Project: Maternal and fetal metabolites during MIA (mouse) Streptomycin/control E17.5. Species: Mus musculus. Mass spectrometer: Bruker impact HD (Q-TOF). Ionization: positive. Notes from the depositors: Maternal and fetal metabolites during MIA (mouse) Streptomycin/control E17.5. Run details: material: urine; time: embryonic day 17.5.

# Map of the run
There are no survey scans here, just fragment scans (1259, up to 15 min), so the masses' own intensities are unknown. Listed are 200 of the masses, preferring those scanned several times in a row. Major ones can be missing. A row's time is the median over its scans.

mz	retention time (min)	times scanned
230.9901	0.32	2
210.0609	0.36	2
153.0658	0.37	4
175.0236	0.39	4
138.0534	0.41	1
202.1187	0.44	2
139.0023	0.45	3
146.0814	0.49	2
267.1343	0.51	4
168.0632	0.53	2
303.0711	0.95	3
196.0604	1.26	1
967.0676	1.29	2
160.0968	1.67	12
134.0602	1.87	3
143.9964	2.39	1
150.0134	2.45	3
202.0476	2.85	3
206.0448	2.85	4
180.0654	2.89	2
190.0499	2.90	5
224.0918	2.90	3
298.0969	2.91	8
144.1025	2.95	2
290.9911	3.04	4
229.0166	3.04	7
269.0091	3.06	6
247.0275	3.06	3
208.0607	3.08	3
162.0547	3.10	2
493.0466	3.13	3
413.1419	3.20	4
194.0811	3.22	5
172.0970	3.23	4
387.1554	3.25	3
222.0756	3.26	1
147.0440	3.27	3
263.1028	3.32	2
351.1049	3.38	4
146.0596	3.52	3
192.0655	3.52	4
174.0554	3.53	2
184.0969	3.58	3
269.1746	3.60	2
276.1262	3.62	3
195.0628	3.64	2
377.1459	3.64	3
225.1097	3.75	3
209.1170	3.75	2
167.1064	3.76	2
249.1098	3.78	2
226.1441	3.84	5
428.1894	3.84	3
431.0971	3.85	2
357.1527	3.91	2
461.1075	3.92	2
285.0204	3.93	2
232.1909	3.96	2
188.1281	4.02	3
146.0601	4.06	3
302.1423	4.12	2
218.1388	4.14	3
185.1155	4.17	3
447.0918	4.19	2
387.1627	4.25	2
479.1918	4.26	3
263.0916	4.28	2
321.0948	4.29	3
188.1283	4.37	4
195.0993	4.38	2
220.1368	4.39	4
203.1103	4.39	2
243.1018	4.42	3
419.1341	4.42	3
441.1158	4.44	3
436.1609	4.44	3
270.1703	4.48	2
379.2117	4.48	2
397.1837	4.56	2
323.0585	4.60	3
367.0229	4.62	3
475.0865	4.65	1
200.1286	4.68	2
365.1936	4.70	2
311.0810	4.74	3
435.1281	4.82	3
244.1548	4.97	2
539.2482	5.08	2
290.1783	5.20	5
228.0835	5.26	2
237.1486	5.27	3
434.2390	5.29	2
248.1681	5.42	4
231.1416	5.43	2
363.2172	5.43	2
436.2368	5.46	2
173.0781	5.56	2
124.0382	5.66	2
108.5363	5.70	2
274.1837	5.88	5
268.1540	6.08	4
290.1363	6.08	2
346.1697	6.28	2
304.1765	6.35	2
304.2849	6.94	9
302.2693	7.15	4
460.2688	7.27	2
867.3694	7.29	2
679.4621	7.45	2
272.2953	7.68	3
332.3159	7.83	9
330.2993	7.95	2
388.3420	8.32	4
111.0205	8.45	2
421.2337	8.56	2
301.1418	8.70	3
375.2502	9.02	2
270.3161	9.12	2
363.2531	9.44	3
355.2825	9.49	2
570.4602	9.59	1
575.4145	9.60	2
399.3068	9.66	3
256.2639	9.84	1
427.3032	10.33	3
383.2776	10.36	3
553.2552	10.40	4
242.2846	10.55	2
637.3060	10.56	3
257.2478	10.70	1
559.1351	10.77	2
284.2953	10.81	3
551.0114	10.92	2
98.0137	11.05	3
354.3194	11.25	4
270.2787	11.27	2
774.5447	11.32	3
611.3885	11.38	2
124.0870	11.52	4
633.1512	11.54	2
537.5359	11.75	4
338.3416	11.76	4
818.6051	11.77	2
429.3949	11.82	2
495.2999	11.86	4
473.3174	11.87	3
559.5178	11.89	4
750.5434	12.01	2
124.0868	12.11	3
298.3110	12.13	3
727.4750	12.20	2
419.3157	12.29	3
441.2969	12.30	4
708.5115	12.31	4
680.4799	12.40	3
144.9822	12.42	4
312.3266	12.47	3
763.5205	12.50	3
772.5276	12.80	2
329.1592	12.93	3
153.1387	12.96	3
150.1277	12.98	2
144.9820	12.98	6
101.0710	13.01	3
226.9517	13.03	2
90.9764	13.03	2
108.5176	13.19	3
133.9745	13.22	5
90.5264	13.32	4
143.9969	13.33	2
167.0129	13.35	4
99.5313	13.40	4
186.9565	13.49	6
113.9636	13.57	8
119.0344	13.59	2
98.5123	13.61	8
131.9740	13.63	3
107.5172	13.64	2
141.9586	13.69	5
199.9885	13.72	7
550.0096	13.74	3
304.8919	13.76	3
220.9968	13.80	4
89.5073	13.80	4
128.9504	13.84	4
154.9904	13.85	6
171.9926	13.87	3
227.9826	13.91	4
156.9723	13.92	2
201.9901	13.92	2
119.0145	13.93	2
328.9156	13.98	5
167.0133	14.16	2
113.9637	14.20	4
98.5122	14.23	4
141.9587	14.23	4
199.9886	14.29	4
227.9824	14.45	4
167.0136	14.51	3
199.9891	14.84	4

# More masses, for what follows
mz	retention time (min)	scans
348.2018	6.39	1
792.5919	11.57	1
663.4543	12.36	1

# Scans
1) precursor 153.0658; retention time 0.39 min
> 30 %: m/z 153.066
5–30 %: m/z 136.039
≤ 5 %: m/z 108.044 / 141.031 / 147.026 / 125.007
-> Ion C7H9N2O2+, likely [M+H]+ of C7H8N2O2; structure open. Confidence 0.98.
Chance of each structure for C7H8N2O2 [M+H]+:
- N1-Methyl-4-pyridone-3-carboxamide, Cn1ccc(=O)c(C(N)=O)c1 (0.49)
- 2-(4-methyl-5-oxopyrrol-2-ylidene)acetamide, CC1=CC(=CC(N)=O)NC1=O (0.05)
- other (0.46)
Peak formulas, by exact mass:
- m/z 108.044 C6H6NO+ (loss of CH3NO)
- m/z 136.039 C7H6NO2+ (loss of NH3)
- m/z 153.066 C7H9N2O2+ precursor

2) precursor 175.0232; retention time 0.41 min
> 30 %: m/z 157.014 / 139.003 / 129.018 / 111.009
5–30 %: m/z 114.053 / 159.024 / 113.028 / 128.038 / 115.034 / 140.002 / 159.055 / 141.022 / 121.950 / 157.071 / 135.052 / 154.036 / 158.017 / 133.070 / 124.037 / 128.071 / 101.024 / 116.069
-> [M+H-H2O]+ of C6H8O7; best candidate, uncertain: Citric acid, O=C(O)CC(O)(CC(=O)O)C(=O)O. This scan alone may not settle the call. Confidence 0.62.
Chance of each structure:
- Citric acid, O=C(O)CC(O)(CC(=O)O)C(=O)O as [M+H-H2O]+ (0.62)
- Aconitic acid, O=C(O)C=C(CC(=O)O)C(=O)O as [M+H]+ (0.07)
- other (0.31)
Peak formulas, by exact mass:
- m/z 101.024 C4H5O3+ (loss of C2H2O3)
- m/z 111.009 C5H3O3+ (loss of CH2O2 + H2O)
- m/z 129.018 C5H5O4+ (loss of CH2O2)
- m/z 157.014 C6H5O5+ (loss of H2O)

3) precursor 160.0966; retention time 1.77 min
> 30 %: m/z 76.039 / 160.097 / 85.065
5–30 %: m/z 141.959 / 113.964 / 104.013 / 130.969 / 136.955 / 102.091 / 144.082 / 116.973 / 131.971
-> Ion C7H14NO3+, likely [M+H]+ of C7H13NO3; structure open. Confidence 0.97. Class: Carboxylic acids and derivatives.
Chance of each structure for C7H13NO3 [M+H]+:
- Gly-C5:0, CCCCC(=O)NCC(=O)O (0.07)
- Isovalerylglycine, CC(C)CC(=O)NCC(=O)O (0.07)
- other (0.86)
Peak formulas, by exact mass:
- m/z 76.039 C2H6NO2+ (loss of C5H8O)
- m/z 85.065 C5H9O+ (loss of C2H5NO2)
- m/z 102.091 C5H12NO+ (loss of C2H2O2)
- m/z 160.097 C7H14NO3+ precursor

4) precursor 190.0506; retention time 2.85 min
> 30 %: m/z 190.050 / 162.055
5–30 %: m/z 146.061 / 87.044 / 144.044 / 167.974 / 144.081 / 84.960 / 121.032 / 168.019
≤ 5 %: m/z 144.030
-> Ion C10H8NO3+, likely [M+H]+ of C10H7NO3; structure open. Confidence 0.94. Class: Quinolines and derivatives.
Peak formulas, by exact mass:
- m/z 144.044 C9H6NO+ (loss of CH2O2)
- m/z 146.061 C9H8NO+ (loss of CO2)
- m/z 162.055 C9H8NO2+ (loss of CO)
- m/z 190.050 C10H8NO3+ precursor

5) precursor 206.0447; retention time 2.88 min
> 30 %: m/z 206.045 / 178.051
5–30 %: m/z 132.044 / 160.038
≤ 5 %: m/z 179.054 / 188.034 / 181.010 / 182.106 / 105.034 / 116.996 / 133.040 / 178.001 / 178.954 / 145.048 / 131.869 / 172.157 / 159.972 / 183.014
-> Ion C10H8NO4+, likely [M+H]+ of C10H7NO4; structure open. This scan alone may not settle the call. Confidence 0.93.
Chance of each structure for C10H7NO4 [M+H]+:
- xanthurenic acid, O=C(O)c1cc(O)c2cccc(O)c2n1 (0.47)
- 6-hydroxykynurenic acid, O=C(O)c1cc(=O)c2cc(O)ccc2[nH]1 (0.04)
- other (0.49)
Peak formulas, by exact mass:
- m/z 132.044 C8H6NO+ (loss of C2H2O3)
- m/z 178.051 C9H8NO3+ (loss of CO)
- m/z 188.034 C10H6NO3+ (loss of H2O)
- m/z 206.045 C10H8NO4+ precursor

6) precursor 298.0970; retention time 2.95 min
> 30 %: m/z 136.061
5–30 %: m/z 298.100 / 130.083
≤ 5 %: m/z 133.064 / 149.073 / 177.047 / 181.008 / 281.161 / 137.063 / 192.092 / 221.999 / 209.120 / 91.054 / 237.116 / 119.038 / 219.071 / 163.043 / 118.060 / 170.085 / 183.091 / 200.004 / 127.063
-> Likely 5'-methylthioadenosine, CSCC1OC(n2cnc3c(N)ncnc32)C(O)C1O or a close isomer (C11H15N5O3S, [M+H]+). Confidence 0.80.
Chance of each structure for C11H15N5O3S [M+H]+:
- 5'-methylthioadenosine, CSCC1OC(n2cnc3c(N)ncnc32)C(O)C1O (0.45)
- CC1(n2cnc3c(N)ncnc32)OC(CO)C(O)C1S (0.04)
- other (0.51)
Peak formulas, by exact mass:
- m/z 136.061 C5H6N5+ (loss of C6H10O3S)
- m/z 298.100 C11H16N5O3S+ precursor

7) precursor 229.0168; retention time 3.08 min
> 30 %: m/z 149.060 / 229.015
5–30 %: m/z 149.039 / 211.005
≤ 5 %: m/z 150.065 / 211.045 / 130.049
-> [M+H-H2O]+ of C9H10O6S; a weak lead is 3-(3-Hydroxyphenyl)propionic acid sulfate, O=C(O)CCc1cccc(OS(=O)(=O)O)c1 or something close to it. This ion alone may not settle the call. Confidence 0.53.
Peak formulas, by exact mass:
- m/z 149.060 C9H9O2+ (loss of SO3)
- m/z 229.015 C9H9O5S+ precursor

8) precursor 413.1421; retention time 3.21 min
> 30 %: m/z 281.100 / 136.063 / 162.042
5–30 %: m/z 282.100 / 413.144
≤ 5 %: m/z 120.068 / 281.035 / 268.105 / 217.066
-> Tentative: N6-Threonylcarbamoyladenosine (C15H20N6O8, [M+H]+), CC(O)C(NC(=O)Nc1ncnc2c1ncn2C1OC(CO)C(O)C1O)C(=O)O, or a close isomer.
Peak formulas, by exact mass:
- m/z 162.042 C6H4N5O+
- m/z 281.100 C10H13N6O4+ (loss of C5H8O4)
- m/z 413.144 C15H21N6O8+ precursor

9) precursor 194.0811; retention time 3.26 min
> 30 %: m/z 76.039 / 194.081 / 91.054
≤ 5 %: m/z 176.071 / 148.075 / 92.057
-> Neutral formula C10H11NO3 ([M+H]+); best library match Phenylacetylglycine, SMILES O=C(O)CN=C(O)Cc1ccccc1.
Peak formulas, by exact mass:
- m/z 76.039 C2H6NO2+ (loss of C8H6O)
- m/z 91.054 C7H7+ benzyl/tropylium
- m/z 176.071 C10H10NO2+ (loss of H2O)
- m/z 194.081 C10H12NO3+ precursor

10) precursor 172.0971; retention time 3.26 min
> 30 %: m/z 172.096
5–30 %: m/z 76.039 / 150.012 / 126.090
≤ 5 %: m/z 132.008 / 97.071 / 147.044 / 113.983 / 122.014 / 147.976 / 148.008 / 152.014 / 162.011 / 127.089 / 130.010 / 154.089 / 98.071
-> Ion C8H14NO3+, likely [M+H]+ of C8H13NO3; structure open.

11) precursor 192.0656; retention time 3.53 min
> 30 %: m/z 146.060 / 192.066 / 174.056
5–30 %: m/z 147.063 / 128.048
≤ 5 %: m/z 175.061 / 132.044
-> [M+H]+ of C10H9NO3; a weak lead is (2-oxo-2,3-dihydro-1H-indol-3-yl)acetic acid, O=C(O)CC1C(O)=Nc2ccccc21 or something close to it. Confidence 0.69.
Chance of each structure for C10H9NO3 [M+H]+:
- (2-oxo-2,3-dihydro-1H-indol-3-yl)acetic acid, O=C(O)CC1C(O)=Nc2ccccc21 (0.43)
- 4-hydroxy-1,2-dihydroquinoline-2-carboxylic acid, O=C(O)C1C=C(O)c2ccccc2N1 (0.03)
- other (0.54)
Peak formulas, by exact mass:
- m/z 146.060 C9H8NO+ (loss of CH2O2)
- m/z 174.056 C10H8NO2+ (loss of H2O)
- m/z 192.066 C10H10NO3+ precursor

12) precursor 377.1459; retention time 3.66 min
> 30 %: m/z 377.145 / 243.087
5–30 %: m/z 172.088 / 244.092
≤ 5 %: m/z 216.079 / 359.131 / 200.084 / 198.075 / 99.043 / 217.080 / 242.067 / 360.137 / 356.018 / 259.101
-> [M+H]+ of C17H20N4O6. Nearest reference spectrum Riboflavin, c12cc(C)c(C)cc1nc1c(=O)[nH]c(=O)nc-1n2CC(O)C(O)C(O)CO; the fit is partial, so an isomer is as likely.
Peak formulas, by exact mass:
- m/z 172.088 C10H10N3+
- m/z 377.145 C17H21N4O6+ precursor

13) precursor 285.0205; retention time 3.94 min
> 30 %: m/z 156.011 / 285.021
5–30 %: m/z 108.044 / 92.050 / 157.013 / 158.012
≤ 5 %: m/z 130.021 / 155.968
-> Sulfachloropyridazine, Nc1ccc(S(=O)(=O)Nc2ccc(Cl)nn2)cc1 or a close isomer (C10H9ClN4O2S, [M+H]+). Confidence 0.93. Class: Benzene and substituted derivatives.
Chance of each structure for C10H9ClN4O2S [M+H]+:
- Sulfachloropyridazine, Nc1ccc(S(=O)(=O)Nc2ccc(Cl)nn2)cc1 (0.45)
- Sulfaclozine, Nc1ccc(S(=O)(=O)Nc2cncc(Cl)n2)cc1 (0.04)
- other (0.51)
Peak formulas, by exact mass:
- m/z 92.050 C6H6N+ (loss of C4H4ClN3O2S)
- m/z 108.044 C6H6NO+ (loss of C4H4ClN3OS)
- m/z 156.011 C6H6NO2S+ (loss of C4H4ClN3)
- m/z 158.012 C5H5ClN3O+ (loss of C5H5NOS)
- m/z 285.021 C10H10ClN4O2S+ precursor

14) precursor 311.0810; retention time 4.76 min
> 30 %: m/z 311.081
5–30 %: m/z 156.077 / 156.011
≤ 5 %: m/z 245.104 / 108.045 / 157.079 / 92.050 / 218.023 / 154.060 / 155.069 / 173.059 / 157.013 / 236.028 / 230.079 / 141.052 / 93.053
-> Level 2: Sulfadimethoxine | C12H14N4O4S | [M+H]+ | Nc1ccc(S(=O)(=O)Nc2cc(OC)nc(OC)n2)cc1 Alternative with the same formula: Sulfadoxine (COc1ncnc(NS(=O)(=O)c2ccc(N)cc2)c1OC). Class: Benzenoids / Benzene and substituted derivatives.
Peak formulas, by exact mass:
- m/z 92.050 C6H6N+
- m/z 108.045 C6H6NO+
- m/z 156.011 C6H6NO2S+ (loss of C6H9N3O2)
- m/z 156.077 C6H10N3O2+ (loss of C6H5NO2S)
- m/z 218.023 C6H8N3O4S+ (loss of C6H7N)
- m/z 245.104 C12H13N4O2+ (loss of H2O2S)
- m/z 311.081 C12H15N4O4S+ precursor

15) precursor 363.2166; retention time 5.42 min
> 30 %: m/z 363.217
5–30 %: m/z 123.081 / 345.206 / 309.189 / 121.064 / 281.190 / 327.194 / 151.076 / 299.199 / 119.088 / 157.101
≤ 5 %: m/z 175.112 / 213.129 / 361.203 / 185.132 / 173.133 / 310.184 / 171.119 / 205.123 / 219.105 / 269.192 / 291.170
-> Likely Hydrocortisone, CC12CCC(=O)C=C1CCC1C2C(O)CC2(C)C1CCC2(O)C(=O)CO or a close isomer (C21H30O5, [M+H]+). Confidence 0.80. Class: Steroids and steroid derivatives.
Chance of each structure for C21H30O5 [M+H]+:
- Hydrocortisone, CC12CCC(=O)C=C1CCC1C2C(O)CC2(C)C1CCC2(O)C(=O)CO (0.45)
- 18-hydroxycorticosterone, CC12CCC(=O)C=C1CCC1C2C(O)CC2(CO)C(C(=O)CO)CCC12 (0.19)
- CC12CCC(=O)C=C1CCC1C2C(O)CC2(C)C(C(O)C(=O)O)CCC12 (0.10)
- CC12CCC(=O)CC1=CCC1C2C(O)CC2(C)C1CC(O)C2C(=O)CO (0.07)
- other (0.19)
Peak formulas, by exact mass:
- m/z 121.064 C8H9O+
- m/z 123.081 C8H11O+
- m/z 151.076 C9H11O2+
- m/z 157.101 C12H13+
- m/z 173.133 C13H17+ (loss of C8H14O5)
- m/z 175.112 C12H15O+ (loss of C9H16O4)
- m/z 185.132 C14H17+ (loss of C7H14O5)
- m/z 205.123 C13H17O2+ (loss of C8H14O3)
- m/z 213.129 C15H17O+ (loss of C6H14O4)
- m/z 269.192 C19H25O+ (loss of C2H6O4)
- m/z 281.190 C20H25O+
- m/z 299.199 C20H27O2+ (loss of CH2O2 + H2O)
- m/z 327.194 C21H27O3+ (loss of 2 H2O)
- m/z 345.206 C21H29O4+ (loss of H2O)
- m/z 363.217 C21H31O5+ precursor

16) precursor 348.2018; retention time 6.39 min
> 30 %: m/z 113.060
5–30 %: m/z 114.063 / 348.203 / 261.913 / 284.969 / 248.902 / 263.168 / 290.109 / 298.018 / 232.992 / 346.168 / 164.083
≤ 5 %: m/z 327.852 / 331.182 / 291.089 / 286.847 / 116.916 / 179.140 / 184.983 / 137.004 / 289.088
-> [M+NH4]+ of C16H26O7; best candidate, uncertain: Tetraethylene glycol dimethacrylate, C=C(C)C(=O)OCCOCCOCCOCCOC(=O)C(=C)C. Confidence 0.55.
Peak formulas, by exact mass:
- m/z 113.060 C6H9O2+
- m/z 348.203 C16H30NO7+ precursor

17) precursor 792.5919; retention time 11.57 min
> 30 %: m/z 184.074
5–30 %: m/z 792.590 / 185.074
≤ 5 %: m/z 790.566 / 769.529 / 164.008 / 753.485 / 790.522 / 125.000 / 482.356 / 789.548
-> [M+H]+ of PC O-38:6, C46H82NO7P (rule-based lipid annotation).
Peak formulas, by exact mass:
- m/z 184.074 C5H15NO4P+
- m/z 792.590 C46H83NO7P+ precursor

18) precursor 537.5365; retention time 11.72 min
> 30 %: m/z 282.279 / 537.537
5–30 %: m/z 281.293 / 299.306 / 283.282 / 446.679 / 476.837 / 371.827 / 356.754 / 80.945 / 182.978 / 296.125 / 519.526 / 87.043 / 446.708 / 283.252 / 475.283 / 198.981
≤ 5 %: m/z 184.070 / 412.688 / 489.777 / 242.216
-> Ion C34H69N2O2+, likely [M+H]+ of C34H68N2O2; structure open. Confidence 0.80.
Chance of each structure for C34H68N2O2 [M+H]+:
- N-[2-(hexadecanoylamino)ethyl]hexadecanamide, CCCCCCCCCCCCCCCC(=O)NCCNC(=O)CCCCCCCCCCCCCCC (0.29)
- 2-hexyl-N-[2-(2-hexyldecanoylamino)ethyl]decanamide, CCCCCCCCC(CCCCCC)C(=O)NCCNC(=O)C(CCCCCC)CCCCCCCC (0.06)
- other (0.65)
Peak formulas, by exact mass:
- m/z 87.043 C4H7O2+
- m/z 282.279 C18H36NO+
- m/z 299.306 C18H39N2O+
- m/z 519.526 C34H67N2O+ (loss of H2O)
- m/z 537.537 C34H69N2O2+ precursor

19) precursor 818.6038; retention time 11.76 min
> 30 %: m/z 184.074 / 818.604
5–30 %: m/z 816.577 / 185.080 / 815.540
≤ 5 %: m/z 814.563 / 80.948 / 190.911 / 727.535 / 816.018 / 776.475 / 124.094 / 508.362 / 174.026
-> Level 3: PC O-40:7 | C48H84NO7P | [M+H]+.
Peak formulas, by exact mass:
- m/z 184.074 C5H15NO4P+
- m/z 818.604 C48H85NO7P+ precursor

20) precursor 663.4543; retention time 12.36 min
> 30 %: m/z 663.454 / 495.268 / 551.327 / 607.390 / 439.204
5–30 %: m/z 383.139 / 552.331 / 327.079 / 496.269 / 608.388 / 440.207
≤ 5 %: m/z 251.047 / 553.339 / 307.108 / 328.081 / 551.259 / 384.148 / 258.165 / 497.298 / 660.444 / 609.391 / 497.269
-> Putatively Tris(2,4-di-tert-butylphenyl)phosphate (C42H63O4P, [M+H]+): CC(C)(C)c1cc(C(C)(C)C)ccc1OP(=O)(Oc1ccc(C(C)(C)C)cc1C(C)(C)C)Oc1ccc(C(C)(C)C)cc1C(C)(C)C. (Organic acids and derivatives / Organic phosphoric acids and derivatives).
Peak formulas, by exact mass:
- m/z 383.139 C22H24O4P+
- m/z 439.204 C26H32O4P+
- m/z 495.268 C30H40O4P+ (loss of C12H24)
- m/z 551.327 C34H48O4P+ (loss of C8H16)
- m/z 607.390 C38H56O4P+ (loss of C4H8)
- m/z 663.454 C42H64O4P+ precursor

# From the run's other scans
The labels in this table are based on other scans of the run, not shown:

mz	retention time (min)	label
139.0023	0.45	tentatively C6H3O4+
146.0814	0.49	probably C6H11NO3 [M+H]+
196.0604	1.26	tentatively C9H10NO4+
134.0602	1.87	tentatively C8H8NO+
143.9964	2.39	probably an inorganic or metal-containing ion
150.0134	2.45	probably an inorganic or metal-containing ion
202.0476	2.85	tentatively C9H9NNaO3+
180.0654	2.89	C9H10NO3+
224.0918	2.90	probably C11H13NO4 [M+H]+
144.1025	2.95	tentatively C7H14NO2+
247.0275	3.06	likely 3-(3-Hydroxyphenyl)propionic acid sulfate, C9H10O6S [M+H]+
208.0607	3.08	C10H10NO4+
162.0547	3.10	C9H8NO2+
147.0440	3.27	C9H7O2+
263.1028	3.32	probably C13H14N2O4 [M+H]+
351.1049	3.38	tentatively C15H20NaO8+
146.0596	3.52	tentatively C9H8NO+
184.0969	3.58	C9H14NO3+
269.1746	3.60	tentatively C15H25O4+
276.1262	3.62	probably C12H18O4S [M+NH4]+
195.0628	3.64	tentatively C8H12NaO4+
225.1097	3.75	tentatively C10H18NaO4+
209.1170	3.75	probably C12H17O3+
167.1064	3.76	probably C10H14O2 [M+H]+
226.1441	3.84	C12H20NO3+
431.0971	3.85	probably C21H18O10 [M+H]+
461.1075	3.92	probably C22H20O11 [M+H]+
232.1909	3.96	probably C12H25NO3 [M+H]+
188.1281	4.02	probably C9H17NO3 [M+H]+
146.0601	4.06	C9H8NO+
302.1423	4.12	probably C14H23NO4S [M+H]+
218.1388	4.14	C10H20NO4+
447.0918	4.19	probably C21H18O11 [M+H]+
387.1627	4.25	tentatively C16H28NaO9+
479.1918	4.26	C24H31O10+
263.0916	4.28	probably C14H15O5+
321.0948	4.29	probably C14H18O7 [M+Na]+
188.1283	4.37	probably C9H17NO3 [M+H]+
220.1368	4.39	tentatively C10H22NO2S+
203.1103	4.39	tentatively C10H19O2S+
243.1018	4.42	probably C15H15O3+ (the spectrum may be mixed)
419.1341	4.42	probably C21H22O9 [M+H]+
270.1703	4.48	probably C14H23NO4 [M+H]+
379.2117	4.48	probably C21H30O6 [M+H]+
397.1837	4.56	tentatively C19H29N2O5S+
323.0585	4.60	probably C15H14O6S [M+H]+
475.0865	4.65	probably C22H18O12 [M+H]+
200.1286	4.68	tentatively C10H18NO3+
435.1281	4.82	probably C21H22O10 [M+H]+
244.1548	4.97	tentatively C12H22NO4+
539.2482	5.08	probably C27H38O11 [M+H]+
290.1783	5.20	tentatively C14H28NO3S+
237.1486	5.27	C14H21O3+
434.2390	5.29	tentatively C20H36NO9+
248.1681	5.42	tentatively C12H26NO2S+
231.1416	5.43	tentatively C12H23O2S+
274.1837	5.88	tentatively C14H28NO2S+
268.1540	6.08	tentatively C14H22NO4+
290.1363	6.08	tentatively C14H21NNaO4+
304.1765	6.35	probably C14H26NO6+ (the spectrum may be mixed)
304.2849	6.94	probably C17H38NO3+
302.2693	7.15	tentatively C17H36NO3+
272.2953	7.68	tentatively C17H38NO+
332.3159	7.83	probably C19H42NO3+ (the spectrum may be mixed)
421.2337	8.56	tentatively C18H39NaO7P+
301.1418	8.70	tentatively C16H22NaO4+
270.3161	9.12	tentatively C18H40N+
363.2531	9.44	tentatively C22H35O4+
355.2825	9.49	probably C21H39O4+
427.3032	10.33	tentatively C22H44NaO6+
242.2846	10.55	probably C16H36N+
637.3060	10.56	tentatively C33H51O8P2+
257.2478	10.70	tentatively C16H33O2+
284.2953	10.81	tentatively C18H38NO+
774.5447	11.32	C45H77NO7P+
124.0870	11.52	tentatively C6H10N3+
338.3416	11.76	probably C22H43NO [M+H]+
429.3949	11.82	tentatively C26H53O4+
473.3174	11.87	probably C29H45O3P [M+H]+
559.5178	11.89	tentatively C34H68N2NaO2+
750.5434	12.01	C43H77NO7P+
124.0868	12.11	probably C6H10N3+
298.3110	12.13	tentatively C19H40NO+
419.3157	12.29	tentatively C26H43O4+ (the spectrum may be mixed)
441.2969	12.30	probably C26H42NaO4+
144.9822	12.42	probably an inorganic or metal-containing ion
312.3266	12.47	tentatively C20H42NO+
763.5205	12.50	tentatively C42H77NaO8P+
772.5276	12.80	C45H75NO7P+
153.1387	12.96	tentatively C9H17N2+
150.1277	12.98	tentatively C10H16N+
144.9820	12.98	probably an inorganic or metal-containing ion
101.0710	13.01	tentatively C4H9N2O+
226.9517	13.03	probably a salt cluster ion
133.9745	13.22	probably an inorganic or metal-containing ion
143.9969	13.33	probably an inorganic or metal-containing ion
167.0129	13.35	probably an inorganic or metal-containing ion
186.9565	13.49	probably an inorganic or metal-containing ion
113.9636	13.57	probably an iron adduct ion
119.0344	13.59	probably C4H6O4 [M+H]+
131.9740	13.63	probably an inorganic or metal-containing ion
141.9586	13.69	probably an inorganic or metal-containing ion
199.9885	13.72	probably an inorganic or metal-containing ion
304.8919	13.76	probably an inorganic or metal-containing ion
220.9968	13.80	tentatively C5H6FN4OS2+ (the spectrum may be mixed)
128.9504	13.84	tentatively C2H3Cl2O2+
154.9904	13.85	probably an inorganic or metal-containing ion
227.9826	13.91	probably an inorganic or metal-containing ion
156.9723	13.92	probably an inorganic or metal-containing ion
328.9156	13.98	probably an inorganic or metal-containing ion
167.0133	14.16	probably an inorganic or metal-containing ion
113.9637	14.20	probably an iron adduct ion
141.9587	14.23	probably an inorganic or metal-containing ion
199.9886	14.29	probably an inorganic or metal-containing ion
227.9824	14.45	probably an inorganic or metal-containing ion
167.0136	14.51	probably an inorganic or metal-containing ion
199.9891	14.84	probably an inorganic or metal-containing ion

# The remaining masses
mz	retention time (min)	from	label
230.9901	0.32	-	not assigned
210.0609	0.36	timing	probably [M+NH4]+ of the molecule that gives 175.0236 (tentatively Citric acid)
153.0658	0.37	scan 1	probably C7H8N2O2 [M+H]+
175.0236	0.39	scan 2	tentatively Citric acid, C6H8O7 [M+H-H2O]+
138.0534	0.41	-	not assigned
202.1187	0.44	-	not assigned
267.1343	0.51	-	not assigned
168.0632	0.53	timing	probably [M+Na]+ of the molecule that gives 146.0814 (C6H11NO3)
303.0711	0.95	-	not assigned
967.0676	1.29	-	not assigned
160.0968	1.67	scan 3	probably C7H13NO3 [M+H]+
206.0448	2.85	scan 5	probably C10H7NO4 [M+H]+
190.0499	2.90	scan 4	probably C10H7NO3 [M+H]+
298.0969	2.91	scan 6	likely 5'-methylthioadenosine or an isomer, C11H15N5O3S [M+H]+
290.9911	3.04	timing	probably [M+2Na-H]+ of the molecule that gives 247.0275 (likely 3-(3-Hydroxyphenyl)propionic acid sulfate)
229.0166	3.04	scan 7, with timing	probably [M+H-H2O]+ of the molecule that gives 247.0275 (likely 3-(3-Hydroxyphenyl)propionic acid sulfate)
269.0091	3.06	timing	probably [M+Na]+ of the molecule that gives 247.0275 (likely 3-(3-Hydroxyphenyl)propionic acid sulfate)
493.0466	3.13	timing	probably [2M+H]+ of the molecule that gives 247.0275 (likely 3-(3-Hydroxyphenyl)propionic acid sulfate)
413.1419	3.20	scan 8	tentatively N6-Threonylcarbamoyladenosine or an isomer, C15H20N6O8 [M+H]+
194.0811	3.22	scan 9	putatively Phenylacetylglycine, C10H11NO3 [M+H]+
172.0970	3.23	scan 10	probably C8H13NO3 [M+H]+
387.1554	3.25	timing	probably [2M+H]+ of the molecule that gives 194.0811 (putatively Phenylacetylglycine)
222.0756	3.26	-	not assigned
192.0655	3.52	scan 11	tentatively (2-oxo-2,3-dihydro-1H-indol-3-yl)acetic acid or an isomer, C10H9NO3 [M+H]+
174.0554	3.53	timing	probably [M+H-H2O]+ of the molecule that gives 192.0655 (tentatively (2-oxo-2,3-dihydro-1H-indol-3-yl)acetic acid or an isomer)
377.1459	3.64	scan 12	tentatively Riboflavin or an isomer, C17H20N4O6 [M+H]+
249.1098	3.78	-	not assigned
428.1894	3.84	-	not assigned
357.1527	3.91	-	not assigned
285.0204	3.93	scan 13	Sulfachloropyridazine or an isomer, C10H9ClN4O2S [M+H]+, often an added standard
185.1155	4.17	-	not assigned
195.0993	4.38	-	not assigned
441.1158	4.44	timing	probably [M+Na]+ of the molecule that gives 419.1341 (C21H22O9)
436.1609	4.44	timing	probably [M+NH4]+ of the molecule that gives 419.1341 (C21H22O9)
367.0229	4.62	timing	probably [M+2Na-H]+ of the molecule that gives 323.0585 (C15H14O6S)
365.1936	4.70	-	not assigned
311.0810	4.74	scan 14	putatively Sulfadimethoxine or an isomer, C12H14N4O4S [M+H]+, often an added standard
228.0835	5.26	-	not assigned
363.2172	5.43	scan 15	likely Hydrocortisone or an isomer, C21H30O5 [M+H]+
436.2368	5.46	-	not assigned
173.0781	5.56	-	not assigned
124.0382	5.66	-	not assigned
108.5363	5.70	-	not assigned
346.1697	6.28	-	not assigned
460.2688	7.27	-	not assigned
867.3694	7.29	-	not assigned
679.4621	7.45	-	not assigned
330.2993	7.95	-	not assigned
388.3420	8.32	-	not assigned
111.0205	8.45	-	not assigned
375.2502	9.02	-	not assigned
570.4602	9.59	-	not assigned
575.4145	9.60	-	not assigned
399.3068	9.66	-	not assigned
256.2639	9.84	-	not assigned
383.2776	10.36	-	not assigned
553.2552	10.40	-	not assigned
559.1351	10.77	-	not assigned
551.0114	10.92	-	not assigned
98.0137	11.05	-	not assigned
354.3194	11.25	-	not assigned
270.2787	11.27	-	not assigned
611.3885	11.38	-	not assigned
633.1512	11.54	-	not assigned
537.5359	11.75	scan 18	probably C34H68N2O2 [M+H]+
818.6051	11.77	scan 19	PC O-40:7, C48H84NO7P [M+H]+
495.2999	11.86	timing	probably [M+Na]+ of the molecule that gives 473.3174 (C29H45O3P)
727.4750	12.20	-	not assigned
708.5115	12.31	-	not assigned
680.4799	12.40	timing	probably [M+NH4]+ of the molecule that gives 663.4543 (putatively Tris(2,4-di-tert-butylphenyl)phosphate), usually a lab contaminant
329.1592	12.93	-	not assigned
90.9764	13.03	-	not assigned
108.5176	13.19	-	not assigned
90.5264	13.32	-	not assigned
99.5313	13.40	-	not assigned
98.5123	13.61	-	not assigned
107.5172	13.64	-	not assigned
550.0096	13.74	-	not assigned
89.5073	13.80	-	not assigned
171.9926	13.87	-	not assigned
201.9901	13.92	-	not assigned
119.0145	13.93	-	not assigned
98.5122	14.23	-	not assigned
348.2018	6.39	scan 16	tentatively Tetraethylene glycol dimethacrylate, C16H26O7 [M+NH4]+, usually a lab contaminant
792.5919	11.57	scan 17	PC O-38:6, C46H82NO7P [M+H]+
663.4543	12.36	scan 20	putatively Tris(2,4-di-tert-butylphenyl)phosphate, C42H63O4P [M+H]+, usually a lab contaminant

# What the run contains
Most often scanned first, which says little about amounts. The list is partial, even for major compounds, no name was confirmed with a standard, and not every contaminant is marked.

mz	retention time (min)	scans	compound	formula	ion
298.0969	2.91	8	likely 5'-methylthioadenosine or an isomer	C11H15N5O3S	[M+H]+
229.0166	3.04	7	likely 3-(3-Hydroxyphenyl)propionic acid sulfate	C9H10O6S	probably [M+H-H2O]+
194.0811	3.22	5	putatively Phenylacetylglycine	C10H11NO3	[M+H]+
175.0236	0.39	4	tentatively Citric acid	C6H8O7	[M+H-H2O]+
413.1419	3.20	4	tentatively N6-Threonylcarbamoyladenosine or an isomer	C15H20N6O8	[M+H]+
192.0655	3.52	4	tentatively (2-oxo-2,3-dihydro-1H-indol-3-yl)acetic acid or an isomer	C10H9NO3	[M+H]+
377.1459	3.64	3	tentatively Riboflavin or an isomer	C17H20N4O6	[M+H]+
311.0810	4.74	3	putatively Sulfadimethoxine or an isomer, often an added standard	C12H14N4O4S	[M+H]+
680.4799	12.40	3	putatively Tris(2,4-di-tert-butylphenyl)phosphate, usually a lab contaminant	C42H63O4P	probably [M+NH4]+
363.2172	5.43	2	likely Hydrocortisone or an isomer	C21H30O5	[M+H]+
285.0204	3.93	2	Sulfachloropyridazine or an isomer, often an added standard	C10H9ClN4O2S	[M+H]+
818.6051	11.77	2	PC O-40:7	C48H84NO7P	[M+H]+
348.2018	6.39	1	tentatively Tetraethylene glycol dimethacrylate, usually a lab contaminant	C16H26O7	[M+NH4]+
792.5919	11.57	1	PC O-38:6	C46H82NO7P	[M+H]+